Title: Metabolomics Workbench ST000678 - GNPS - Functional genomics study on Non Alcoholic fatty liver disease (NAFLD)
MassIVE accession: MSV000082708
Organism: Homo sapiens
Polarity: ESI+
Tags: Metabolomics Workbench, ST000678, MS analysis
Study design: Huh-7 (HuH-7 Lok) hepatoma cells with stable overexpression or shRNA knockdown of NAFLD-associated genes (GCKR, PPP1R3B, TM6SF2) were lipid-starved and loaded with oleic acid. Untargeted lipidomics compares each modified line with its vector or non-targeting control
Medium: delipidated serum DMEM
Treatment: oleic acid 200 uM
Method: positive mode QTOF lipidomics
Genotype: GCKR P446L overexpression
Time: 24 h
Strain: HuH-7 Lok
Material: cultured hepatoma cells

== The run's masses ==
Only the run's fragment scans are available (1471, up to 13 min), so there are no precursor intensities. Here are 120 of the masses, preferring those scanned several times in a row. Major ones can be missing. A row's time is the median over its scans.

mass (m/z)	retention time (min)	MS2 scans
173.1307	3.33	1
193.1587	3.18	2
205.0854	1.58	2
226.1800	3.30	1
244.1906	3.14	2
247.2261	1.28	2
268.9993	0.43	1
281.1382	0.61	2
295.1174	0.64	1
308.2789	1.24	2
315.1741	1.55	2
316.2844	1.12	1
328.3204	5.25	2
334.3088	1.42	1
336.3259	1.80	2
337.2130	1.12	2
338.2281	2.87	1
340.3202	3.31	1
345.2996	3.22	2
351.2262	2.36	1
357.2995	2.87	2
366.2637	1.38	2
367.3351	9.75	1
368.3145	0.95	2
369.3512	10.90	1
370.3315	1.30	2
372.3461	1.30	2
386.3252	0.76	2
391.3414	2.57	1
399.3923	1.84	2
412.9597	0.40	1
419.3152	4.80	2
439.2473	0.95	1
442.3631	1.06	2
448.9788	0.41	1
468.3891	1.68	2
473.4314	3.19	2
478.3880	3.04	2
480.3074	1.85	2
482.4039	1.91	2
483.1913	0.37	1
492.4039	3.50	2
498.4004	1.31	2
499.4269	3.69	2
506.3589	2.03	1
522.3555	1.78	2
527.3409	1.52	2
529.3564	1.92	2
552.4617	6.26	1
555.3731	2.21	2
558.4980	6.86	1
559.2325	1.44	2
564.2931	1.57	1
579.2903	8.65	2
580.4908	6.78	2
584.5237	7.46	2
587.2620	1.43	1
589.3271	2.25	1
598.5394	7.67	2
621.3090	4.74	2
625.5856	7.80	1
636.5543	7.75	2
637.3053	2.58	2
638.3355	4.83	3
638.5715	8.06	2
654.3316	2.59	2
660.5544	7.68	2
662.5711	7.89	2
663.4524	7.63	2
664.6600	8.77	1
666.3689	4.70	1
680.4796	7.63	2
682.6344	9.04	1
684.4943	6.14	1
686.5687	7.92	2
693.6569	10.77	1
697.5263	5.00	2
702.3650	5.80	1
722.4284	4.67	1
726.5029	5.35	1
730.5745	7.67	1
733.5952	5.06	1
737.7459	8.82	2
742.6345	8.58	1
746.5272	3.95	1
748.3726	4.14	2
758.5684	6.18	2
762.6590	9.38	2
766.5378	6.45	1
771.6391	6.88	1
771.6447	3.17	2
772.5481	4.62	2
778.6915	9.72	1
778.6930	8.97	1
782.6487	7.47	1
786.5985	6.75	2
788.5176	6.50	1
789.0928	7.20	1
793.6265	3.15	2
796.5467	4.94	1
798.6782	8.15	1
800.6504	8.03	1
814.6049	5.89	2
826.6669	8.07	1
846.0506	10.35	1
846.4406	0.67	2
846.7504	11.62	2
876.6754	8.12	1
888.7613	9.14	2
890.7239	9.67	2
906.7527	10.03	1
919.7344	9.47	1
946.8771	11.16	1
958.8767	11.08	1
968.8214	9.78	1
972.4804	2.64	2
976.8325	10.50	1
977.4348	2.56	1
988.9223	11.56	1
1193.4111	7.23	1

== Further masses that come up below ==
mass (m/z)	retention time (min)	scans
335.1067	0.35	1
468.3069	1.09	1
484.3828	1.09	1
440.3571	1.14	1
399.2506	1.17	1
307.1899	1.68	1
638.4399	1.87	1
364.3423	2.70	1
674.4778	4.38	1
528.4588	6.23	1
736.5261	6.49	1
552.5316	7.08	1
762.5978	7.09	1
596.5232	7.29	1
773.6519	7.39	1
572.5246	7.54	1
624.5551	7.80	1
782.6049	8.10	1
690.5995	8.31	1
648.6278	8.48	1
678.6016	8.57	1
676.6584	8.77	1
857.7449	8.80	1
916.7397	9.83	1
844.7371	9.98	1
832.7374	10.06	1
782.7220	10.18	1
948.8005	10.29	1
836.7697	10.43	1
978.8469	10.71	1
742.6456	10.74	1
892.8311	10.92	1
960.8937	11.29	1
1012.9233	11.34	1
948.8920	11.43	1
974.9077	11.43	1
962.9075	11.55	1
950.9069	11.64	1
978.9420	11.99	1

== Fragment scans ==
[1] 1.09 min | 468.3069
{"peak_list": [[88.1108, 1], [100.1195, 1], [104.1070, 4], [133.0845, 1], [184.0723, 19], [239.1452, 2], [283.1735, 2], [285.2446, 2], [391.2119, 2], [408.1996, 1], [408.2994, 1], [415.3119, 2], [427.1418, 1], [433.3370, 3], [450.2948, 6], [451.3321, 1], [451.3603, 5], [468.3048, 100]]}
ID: Lipid: LPC 14:0 (C22H46NO7P, [M+H]+).

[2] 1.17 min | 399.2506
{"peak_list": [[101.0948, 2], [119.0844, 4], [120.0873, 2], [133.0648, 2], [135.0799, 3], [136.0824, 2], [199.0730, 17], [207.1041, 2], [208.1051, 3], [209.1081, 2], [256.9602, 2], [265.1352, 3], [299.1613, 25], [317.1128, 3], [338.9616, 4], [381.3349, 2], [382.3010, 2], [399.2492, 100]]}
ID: Assigned product ions: 299.1613 C12H28O6P+, 199.0730 C6H16O5P+, 119.0844 C9H11+. Likely Tri(butoxyethyl)phosphate, CCCCOCCOP(=O)(OCCOCCCC)OCCOCCCC or a close isomer (C18H39O7P, [M+H]+). (p = 0.88). Likely class: Organic phosphoric acids and derivatives.
Possible structures for C18H39O7P [M+H]+ (probability):
  Tri(butoxyethyl)phosphate, CCCCOCCOP(=O)(OCCOCCCC)OCCOCCCC (54%)
  tris[1-(2-methylpropoxy)ethyl] phosphate, CC(C)COC(C)OP(=O)(OC(C)OCC(C)C)OC(C)OCC(C)C (11%)
  none of these (35%)

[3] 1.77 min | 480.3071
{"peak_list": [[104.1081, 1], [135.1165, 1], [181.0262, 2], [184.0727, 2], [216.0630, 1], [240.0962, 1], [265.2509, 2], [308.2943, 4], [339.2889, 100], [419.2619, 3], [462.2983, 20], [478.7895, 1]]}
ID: Fragment formulas: 462.2983 C23H45NO6P+, 339.2889 C21H39O3+, 308.2943 C20H38NO+. LPE 18:1, C23H46NO7P, [M+H]+; lysophosphatidylethanolamine by its class-specific fragments.

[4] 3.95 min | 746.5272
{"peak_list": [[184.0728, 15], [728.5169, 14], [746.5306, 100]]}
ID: Neutral losses: H2O to 728.5169. A weak lead: PC 32:2;O, C40H76NO9P, [M+H]+. A better scan would help confirm this. (p = 0.68)

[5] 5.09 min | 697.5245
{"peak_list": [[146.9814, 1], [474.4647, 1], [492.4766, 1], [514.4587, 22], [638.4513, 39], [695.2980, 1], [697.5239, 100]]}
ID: Lipid SM 32:1;O2 (C37H75N2O6P, [M+Na]+); chains and positions are not fixed. (p = 0.96)

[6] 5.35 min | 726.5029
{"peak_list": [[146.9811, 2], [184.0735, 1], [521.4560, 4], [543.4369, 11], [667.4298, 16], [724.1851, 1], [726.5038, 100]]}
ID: Lipid PC 30:1 (C38H74NO8P, [M+Na]+); chains and positions are not fixed. (p = 0.98)

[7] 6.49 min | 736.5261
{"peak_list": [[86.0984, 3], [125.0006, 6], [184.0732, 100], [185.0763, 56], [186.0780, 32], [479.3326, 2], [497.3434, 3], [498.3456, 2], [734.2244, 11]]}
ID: Assigned product ions: 184.0732 C5H15NO4P+, 125.0006 C2H6O4P+. ether phosphatidylcholine; PC O-34:6; C42H74NO7P; [M+H]+.

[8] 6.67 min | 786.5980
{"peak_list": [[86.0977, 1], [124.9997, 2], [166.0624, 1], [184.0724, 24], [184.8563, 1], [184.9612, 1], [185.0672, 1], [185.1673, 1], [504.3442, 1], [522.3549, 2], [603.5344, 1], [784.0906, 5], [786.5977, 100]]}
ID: Assigned product ions: 522.3549 C26H53NO7P+, 504.3442 C26H51NO6P+, 184.0724 C5H15NO4P+, 124.9997 C2H6O4P+. Lipid: PC 36:2 (C44H84NO8P, [M+H]+).

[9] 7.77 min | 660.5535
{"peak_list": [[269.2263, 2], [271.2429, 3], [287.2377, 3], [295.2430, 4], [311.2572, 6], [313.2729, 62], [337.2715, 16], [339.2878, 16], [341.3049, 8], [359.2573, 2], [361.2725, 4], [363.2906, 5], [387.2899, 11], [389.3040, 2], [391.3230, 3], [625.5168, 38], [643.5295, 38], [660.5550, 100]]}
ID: Lipid: DG 38:5 (C41H70O5, [M+NH4]+).

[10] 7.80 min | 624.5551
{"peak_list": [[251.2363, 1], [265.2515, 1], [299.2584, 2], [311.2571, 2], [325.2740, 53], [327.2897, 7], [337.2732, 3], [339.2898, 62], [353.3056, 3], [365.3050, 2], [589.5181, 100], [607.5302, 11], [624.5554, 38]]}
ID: Level 3: DG 17:1_18:1 | C38H70O5 | [M+NH4]+. Chain lengths come from the fragments; sn-positions and double-bond positions are open.

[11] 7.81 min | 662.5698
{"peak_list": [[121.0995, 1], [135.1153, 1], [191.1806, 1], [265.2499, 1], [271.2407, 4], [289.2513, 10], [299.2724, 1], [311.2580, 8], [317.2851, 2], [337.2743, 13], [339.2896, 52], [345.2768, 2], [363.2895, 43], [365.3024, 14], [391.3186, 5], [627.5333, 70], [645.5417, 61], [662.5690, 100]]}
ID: Assigned ions: 645.5417 C41H73O5+, 627.5333 C41H71O4+, 363.2895 C23H39O3+, 339.2896 C21H39O3+. [M+NH4]+ of DG 18:1_20:3, C41H72O5 (rule-based lipid annotation).

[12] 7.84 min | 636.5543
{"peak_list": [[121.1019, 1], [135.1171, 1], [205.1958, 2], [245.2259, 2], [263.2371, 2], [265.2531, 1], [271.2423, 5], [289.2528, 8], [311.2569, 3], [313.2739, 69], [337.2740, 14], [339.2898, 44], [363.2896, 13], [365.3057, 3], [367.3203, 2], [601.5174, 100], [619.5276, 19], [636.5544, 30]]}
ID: Level 3: DG 36:3 | C39H70O5 | [M+NH4]+.

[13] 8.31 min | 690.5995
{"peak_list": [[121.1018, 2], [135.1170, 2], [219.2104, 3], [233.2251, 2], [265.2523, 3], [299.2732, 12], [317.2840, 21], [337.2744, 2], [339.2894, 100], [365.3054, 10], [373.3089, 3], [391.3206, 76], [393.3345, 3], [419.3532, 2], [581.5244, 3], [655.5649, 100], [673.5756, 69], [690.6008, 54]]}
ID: Peaks explained: 673.5756 C43H77O5+, 655.5649 C43H75O4+, 391.3206 C25H43O3+, 339.2894 C21H39O3+, 317.2840 C22H37O+, 299.2732 C22H35+. diacylglycerol; DG 18:1_22:3; C43H76O5; [M+NH4]+.

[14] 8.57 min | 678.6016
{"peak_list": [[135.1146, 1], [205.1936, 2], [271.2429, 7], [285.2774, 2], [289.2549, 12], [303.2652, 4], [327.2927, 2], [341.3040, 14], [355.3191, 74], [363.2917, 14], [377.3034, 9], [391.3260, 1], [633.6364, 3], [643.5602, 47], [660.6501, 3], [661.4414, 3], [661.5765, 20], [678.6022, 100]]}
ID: Fragments are those of a diacylglycerol. Mass fits DG 39:3, C42H76O5, as [M+NH4]+.

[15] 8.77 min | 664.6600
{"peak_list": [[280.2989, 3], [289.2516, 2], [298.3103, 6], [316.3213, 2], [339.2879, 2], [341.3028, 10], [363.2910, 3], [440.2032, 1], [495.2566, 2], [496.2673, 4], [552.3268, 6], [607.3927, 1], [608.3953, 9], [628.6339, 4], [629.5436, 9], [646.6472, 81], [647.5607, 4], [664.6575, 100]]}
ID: Neutral losses: H2O to 646.6472. A weak lead: Cer 43:1;O2, C43H85NO3, [M+H]+. (p = 0.53)

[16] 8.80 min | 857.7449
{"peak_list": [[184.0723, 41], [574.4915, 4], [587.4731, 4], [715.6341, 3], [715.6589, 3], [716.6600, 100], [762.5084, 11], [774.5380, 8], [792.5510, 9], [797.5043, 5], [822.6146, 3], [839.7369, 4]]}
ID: Lipid SM 45:1;O2 (C50H101N2O6P, [M+H]+); chains and positions are not fixed. (p = 0.91)

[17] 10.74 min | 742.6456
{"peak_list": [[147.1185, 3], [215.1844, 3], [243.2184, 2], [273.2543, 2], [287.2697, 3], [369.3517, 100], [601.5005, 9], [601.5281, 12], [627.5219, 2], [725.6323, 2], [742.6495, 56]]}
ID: Fragment formulas: 601.5005 C42H65O2+, 369.3517 C27H45+. Lipid: CE 24:6 (C51H80O2, [M+NH4]+).

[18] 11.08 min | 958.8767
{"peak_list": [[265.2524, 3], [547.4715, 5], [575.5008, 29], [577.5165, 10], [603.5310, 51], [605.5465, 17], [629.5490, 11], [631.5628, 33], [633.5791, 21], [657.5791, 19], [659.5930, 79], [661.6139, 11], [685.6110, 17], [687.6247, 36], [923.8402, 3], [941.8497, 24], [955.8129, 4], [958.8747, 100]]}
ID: triacylglycerol; TG 58:3; C61H112O6; [M+NH4]+. Sum composition; the individual chains are not resolved.

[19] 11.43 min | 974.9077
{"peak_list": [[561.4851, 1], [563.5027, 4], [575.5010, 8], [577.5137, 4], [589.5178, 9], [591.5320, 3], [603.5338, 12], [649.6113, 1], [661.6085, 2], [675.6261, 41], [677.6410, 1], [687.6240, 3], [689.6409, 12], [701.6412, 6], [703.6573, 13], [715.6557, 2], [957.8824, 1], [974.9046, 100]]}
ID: Lipid: TG 59:2 (C62H116O6, [M+NH4]+).

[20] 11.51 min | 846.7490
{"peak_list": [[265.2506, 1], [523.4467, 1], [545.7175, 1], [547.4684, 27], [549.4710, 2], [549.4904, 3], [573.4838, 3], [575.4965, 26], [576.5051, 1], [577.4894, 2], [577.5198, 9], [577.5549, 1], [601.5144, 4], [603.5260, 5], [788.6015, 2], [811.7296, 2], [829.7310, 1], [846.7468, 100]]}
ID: Lipid: TG 50:3 (C53H96O6, [M+NH4]+). Only the total of carbons and double bonds is known.

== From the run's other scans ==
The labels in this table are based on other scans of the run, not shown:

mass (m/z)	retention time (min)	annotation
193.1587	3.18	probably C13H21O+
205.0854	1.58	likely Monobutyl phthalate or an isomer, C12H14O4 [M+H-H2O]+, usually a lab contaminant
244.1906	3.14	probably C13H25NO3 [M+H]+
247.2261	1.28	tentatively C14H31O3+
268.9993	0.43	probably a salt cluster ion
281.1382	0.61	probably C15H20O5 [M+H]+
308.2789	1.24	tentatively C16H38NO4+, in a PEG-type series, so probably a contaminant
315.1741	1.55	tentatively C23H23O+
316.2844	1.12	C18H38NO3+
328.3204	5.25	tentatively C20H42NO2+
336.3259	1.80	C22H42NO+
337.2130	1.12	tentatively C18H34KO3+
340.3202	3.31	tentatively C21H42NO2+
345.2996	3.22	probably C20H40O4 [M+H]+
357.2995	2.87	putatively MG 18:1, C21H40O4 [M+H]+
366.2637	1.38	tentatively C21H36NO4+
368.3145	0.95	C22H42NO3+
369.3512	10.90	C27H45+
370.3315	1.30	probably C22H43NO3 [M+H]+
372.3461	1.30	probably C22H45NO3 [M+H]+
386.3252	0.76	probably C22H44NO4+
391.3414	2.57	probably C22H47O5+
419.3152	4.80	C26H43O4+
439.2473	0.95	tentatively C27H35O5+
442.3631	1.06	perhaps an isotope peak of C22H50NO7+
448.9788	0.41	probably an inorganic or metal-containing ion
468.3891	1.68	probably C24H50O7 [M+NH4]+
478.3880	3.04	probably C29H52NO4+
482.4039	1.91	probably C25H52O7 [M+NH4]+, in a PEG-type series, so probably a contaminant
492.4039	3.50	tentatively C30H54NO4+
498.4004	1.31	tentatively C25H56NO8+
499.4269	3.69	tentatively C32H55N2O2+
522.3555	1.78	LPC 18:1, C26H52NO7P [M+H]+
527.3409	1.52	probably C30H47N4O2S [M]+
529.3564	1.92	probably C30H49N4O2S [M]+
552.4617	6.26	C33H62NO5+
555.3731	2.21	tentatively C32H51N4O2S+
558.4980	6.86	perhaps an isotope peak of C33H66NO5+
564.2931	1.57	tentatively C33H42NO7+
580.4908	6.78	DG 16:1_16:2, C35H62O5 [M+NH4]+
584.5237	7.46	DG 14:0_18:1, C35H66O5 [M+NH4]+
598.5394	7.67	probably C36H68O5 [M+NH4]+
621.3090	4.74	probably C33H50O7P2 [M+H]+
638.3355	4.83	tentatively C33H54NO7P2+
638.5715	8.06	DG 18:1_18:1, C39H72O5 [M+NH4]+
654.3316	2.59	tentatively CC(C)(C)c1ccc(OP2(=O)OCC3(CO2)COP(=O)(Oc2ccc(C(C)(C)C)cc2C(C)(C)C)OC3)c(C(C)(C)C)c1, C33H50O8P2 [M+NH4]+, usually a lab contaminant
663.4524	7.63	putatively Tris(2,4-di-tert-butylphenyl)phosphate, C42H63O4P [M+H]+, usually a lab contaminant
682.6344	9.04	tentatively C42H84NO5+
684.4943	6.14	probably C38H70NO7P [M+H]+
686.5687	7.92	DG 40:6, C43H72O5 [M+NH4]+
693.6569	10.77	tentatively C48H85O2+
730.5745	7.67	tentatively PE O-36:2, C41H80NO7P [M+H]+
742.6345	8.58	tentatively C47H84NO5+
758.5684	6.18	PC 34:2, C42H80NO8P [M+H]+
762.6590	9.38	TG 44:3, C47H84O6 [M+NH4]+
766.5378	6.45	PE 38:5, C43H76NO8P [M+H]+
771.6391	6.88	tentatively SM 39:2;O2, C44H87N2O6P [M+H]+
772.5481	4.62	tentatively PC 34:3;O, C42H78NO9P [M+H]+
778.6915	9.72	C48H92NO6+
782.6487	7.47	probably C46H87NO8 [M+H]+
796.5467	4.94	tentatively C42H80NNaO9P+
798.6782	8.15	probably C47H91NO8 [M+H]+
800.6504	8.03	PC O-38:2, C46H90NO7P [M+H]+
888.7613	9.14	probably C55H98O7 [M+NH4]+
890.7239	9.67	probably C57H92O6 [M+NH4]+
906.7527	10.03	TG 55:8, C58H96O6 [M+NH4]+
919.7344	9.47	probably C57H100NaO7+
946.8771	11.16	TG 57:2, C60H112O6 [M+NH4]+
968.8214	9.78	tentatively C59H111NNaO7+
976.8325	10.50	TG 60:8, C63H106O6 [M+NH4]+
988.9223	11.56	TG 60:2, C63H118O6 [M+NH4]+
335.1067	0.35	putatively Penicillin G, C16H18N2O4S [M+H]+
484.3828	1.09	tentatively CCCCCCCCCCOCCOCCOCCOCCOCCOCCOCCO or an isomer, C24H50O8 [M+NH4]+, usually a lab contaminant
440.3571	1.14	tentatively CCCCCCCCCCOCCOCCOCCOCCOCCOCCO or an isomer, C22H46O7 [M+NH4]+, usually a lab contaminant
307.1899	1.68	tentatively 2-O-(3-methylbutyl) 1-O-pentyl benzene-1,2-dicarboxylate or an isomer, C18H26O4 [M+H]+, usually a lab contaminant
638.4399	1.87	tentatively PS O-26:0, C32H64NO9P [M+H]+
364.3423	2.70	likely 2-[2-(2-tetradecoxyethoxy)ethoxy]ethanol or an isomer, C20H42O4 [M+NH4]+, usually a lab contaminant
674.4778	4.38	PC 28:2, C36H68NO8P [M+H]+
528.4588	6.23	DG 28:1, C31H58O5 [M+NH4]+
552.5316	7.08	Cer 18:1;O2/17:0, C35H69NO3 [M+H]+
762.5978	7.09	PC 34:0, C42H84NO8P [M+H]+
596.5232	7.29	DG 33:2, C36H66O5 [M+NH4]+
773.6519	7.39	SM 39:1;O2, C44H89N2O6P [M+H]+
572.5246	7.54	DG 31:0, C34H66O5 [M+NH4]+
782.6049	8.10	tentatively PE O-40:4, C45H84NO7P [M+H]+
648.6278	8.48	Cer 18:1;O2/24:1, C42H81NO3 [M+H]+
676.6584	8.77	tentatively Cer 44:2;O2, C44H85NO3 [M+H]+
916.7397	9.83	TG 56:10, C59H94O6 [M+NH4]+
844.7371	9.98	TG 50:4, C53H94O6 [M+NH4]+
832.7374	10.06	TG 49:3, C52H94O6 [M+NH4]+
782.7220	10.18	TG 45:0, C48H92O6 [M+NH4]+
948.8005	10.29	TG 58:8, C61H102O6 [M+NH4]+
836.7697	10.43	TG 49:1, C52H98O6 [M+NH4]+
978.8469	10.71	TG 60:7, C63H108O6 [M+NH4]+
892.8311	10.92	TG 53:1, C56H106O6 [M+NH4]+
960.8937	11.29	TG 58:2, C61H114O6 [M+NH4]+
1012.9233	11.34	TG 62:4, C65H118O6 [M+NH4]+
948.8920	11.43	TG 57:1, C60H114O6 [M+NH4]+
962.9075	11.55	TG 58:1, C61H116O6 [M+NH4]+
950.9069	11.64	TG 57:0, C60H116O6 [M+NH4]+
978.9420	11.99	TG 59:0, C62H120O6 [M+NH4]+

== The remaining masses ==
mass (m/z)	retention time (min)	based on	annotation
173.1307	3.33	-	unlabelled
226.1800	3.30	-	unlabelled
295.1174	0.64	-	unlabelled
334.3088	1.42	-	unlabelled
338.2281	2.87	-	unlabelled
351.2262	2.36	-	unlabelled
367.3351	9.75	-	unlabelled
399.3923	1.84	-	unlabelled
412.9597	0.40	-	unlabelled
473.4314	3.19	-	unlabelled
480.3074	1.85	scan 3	LPE 18:1, C23H46NO7P [M+H]+
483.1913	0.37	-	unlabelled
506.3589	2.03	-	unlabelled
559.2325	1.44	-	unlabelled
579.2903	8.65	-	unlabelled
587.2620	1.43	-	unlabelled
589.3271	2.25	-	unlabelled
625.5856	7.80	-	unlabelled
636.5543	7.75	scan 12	DG 36:3, C39H70O5 [M+NH4]+
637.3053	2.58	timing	probably [M+H]+ of the molecule that gives 654.3316 (C33H50O8P2), usually a lab contaminant
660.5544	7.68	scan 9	DG 38:5, C41H70O5 [M+NH4]+
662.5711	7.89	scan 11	DG 18:1_20:3, C41H72O5 [M+NH4]+
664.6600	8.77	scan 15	tentatively Cer 43:1;O2, C43H85NO3 [M+H]+
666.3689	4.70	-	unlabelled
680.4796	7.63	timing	probably [M+NH4]+ of the molecule that gives 663.4524 (putatively Tris(2,4-di-tert-butylphenyl)phosphate), usually a lab contaminant
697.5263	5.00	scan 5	SM 32:1;O2, C37H75N2O6P [M+Na]+
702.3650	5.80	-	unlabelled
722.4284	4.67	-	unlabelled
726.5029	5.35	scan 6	PC 30:1, C38H74NO8P [M+Na]+
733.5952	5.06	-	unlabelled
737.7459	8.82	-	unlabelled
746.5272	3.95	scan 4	tentatively PC 32:2;O, C40H76NO9P [M+H]+
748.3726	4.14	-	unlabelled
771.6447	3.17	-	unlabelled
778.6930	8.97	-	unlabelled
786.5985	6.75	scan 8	PC 36:2, C44H84NO8P [M+H]+
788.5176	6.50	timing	probably [M+Na]+ of the molecule that gives 766.5378 (PE 38:5)
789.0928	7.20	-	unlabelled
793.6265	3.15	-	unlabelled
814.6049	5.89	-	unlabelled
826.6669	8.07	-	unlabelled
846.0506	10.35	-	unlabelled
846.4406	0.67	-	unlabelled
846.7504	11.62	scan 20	TG 50:3, C53H96O6 [M+NH4]+
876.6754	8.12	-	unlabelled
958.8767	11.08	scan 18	TG 58:3, C61H112O6 [M+NH4]+
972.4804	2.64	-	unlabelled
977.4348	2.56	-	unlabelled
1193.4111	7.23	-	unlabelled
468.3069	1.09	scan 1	LPC 14:0, C22H46NO7P [M+H]+
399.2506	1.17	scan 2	likely Tri(butoxyethyl)phosphate or an isomer, C18H39O7P [M+H]+, usually a lab contaminant
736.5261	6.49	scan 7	PC O-34:6, C42H74NO7P [M+H]+
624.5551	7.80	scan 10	DG 17:1_18:1, C38H70O5 [M+NH4]+
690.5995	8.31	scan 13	DG 18:1_22:3, C43H76O5 [M+NH4]+
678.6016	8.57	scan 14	DG 39:3, C42H76O5 [M+NH4]+
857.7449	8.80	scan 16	SM 45:1;O2, C50H101N2O6P [M+H]+
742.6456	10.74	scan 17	CE 24:6, C51H80O2 [M+NH4]+
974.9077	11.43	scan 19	TG 59:2, C62H116O6 [M+NH4]+

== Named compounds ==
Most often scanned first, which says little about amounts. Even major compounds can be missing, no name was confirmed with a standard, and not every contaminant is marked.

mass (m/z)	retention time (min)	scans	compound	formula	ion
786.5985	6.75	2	PC 36:2	C44H84NO8P	[M+H]+
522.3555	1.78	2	LPC 18:1	C26H52NO7P	[M+H]+
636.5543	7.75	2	DG 36:3	C39H70O5	[M+NH4]+
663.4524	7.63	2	putatively Tris(2,4-di-tert-butylphenyl)phosphate, usually a lab contaminant	C42H63O4P	[M+H]+
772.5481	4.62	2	tentatively PC 34:3;O	C42H78NO9P	[M+H]+
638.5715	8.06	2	DG 18:1_18:1	C39H72O5	[M+NH4]+
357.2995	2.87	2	putatively MG 18:1	C21H40O4	[M+H]+
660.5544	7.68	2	DG 38:5	C41H70O5	[M+NH4]+
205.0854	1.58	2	likely Monobutyl phthalate or an isomer, usually a lab contaminant	C12H14O4	[M+H-H2O]+
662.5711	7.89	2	DG 18:1_20:3	C41H72O5	[M+NH4]+
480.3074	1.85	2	LPE 18:1	C23H46NO7P	[M+H]+
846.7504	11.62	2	TG 50:3	C53H96O6	[M+NH4]+
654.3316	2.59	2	tentatively CC(C)(C)c1ccc(OP2(=O)OCC3(CO2)COP(=O)(Oc2ccc(C(C)(C)C)cc2C(C)(C)C)OC3)c(C(C)(C)C)c1, usually a lab contaminant	C33H50O8P2	[M+NH4]+
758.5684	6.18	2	PC 34:2	C42H80NO8P	[M+H]+
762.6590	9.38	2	TG 44:3	C47H84O6	[M+NH4]+
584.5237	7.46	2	DG 14:0_18:1	C35H66O5	[M+NH4]+
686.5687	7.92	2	DG 40:6	C43H72O5	[M+NH4]+
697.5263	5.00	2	SM 32:1;O2	C37H75N2O6P	[M+Na]+
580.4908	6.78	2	DG 16:1_16:2	C35H62O5	[M+NH4]+
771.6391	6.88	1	tentatively SM 39:2;O2	C44H87N2O6P	[M+H]+
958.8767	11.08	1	TG 58:3	C61H112O6	[M+NH4]+
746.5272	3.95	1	tentatively PC 32:2;O	C40H76NO9P	[M+H]+
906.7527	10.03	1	TG 55:8	C58H96O6	[M+NH4]+
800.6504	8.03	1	PC O-38:2	C46H90NO7P	[M+H]+
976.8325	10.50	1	TG 60:8	C63H106O6	[M+NH4]+
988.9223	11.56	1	TG 60:2	C63H118O6	[M+NH4]+
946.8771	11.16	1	TG 57:2	C60H112O6	[M+NH4]+
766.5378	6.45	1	PE 38:5	C43H76NO8P	[M+H]+
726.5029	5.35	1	PC 30:1	C38H74NO8P	[M+Na]+
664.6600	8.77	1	tentatively Cer 43:1;O2	C43H85NO3	[M+H]+
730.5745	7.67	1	tentatively PE O-36:2	C41H80NO7P	[M+H]+
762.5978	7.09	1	PC 34:0	C42H84NO8P	[M+H]+
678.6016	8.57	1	DG 39:3	C42H76O5	[M+NH4]+
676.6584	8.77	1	tentatively Cer 44:2;O2	C44H85NO3	[M+H]+
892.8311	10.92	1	TG 53:1	C56H106O6	[M+NH4]+
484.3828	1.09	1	tentatively CCCCCCCCCCOCCOCCOCCOCCOCCOCCOCCO or an isomer, usually a lab contaminant	C24H50O8	[M+NH4]+
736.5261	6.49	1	PC O-34:6	C42H74NO7P	[M+H]+
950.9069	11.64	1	TG 57:0	C60H116O6	[M+NH4]+
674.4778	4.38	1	PC 28:2	C36H68NO8P	[M+H]+
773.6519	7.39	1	SM 39:1;O2	C44H89N2O6P	[M+H]+
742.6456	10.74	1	CE 24:6	C51H80O2	[M+NH4]+
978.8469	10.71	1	TG 60:7	C63H108O6	[M+NH4]+
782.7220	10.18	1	TG 45:0	C48H92O6	[M+NH4]+
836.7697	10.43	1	TG 49:1	C52H98O6	[M+NH4]+
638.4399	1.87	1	tentatively PS O-26:0	C32H64NO9P	[M+H]+
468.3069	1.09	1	LPC 14:0	C22H46NO7P	[M+H]+
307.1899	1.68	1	tentatively 2-O-(3-methylbutyl) 1-O-pentyl benzene-1,2-dicarboxylate or an isomer, usually a lab contaminant	C18H26O4	[M+H]+
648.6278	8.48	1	Cer 18:1;O2/24:1	C42H81NO3	[M+H]+
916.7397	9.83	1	TG 56:10	C59H94O6	[M+NH4]+
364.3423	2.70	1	likely 2-[2-(2-tetradecoxyethoxy)ethoxy]ethanol or an isomer, usually a lab contaminant	C20H42O4	[M+NH4]+
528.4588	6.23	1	DG 28:1	C31H58O5	[M+NH4]+
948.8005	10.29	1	TG 58:8	C61H102O6	[M+NH4]+
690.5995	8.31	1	DG 18:1_22:3	C43H76O5	[M+NH4]+
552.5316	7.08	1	Cer 18:1;O2/17:0	C35H69NO3	[M+H]+
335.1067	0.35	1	putatively Penicillin G	C16H18N2O4S	[M+H]+
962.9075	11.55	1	TG 58:1	C61H116O6	[M+NH4]+
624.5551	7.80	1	DG 17:1_18:1	C38H70O5	[M+NH4]+
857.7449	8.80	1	SM 45:1;O2	C50H101N2O6P	[M+H]+
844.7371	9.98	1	TG 50:4	C53H94O6	[M+NH4]+
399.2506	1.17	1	likely Tri(butoxyethyl)phosphate or an isomer, usually a lab contaminant	C18H39O7P	[M+H]+
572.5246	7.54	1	DG 31:0	C34H66O5	[M+NH4]+
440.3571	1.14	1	tentatively CCCCCCCCCCOCCOCCOCCOCCOCCOCCO or an isomer, usually a lab contaminant	C22H46O7	[M+NH4]+
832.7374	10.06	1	TG 49:3	C52H94O6	[M+NH4]+
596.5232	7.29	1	DG 33:2	C36H66O5	[M+NH4]+
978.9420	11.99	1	TG 59:0	C62H120O6	[M+NH4]+
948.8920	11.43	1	TG 57:1	C60H114O6	[M+NH4]+
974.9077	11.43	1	TG 59:2	C62H116O6	[M+NH4]+
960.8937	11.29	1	TG 58:2	C61H114O6	[M+NH4]+
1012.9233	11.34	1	TG 62:4	C65H118O6	[M+NH4]+
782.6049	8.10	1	tentatively PE O-40:4	C45H84NO7P	[M+H]+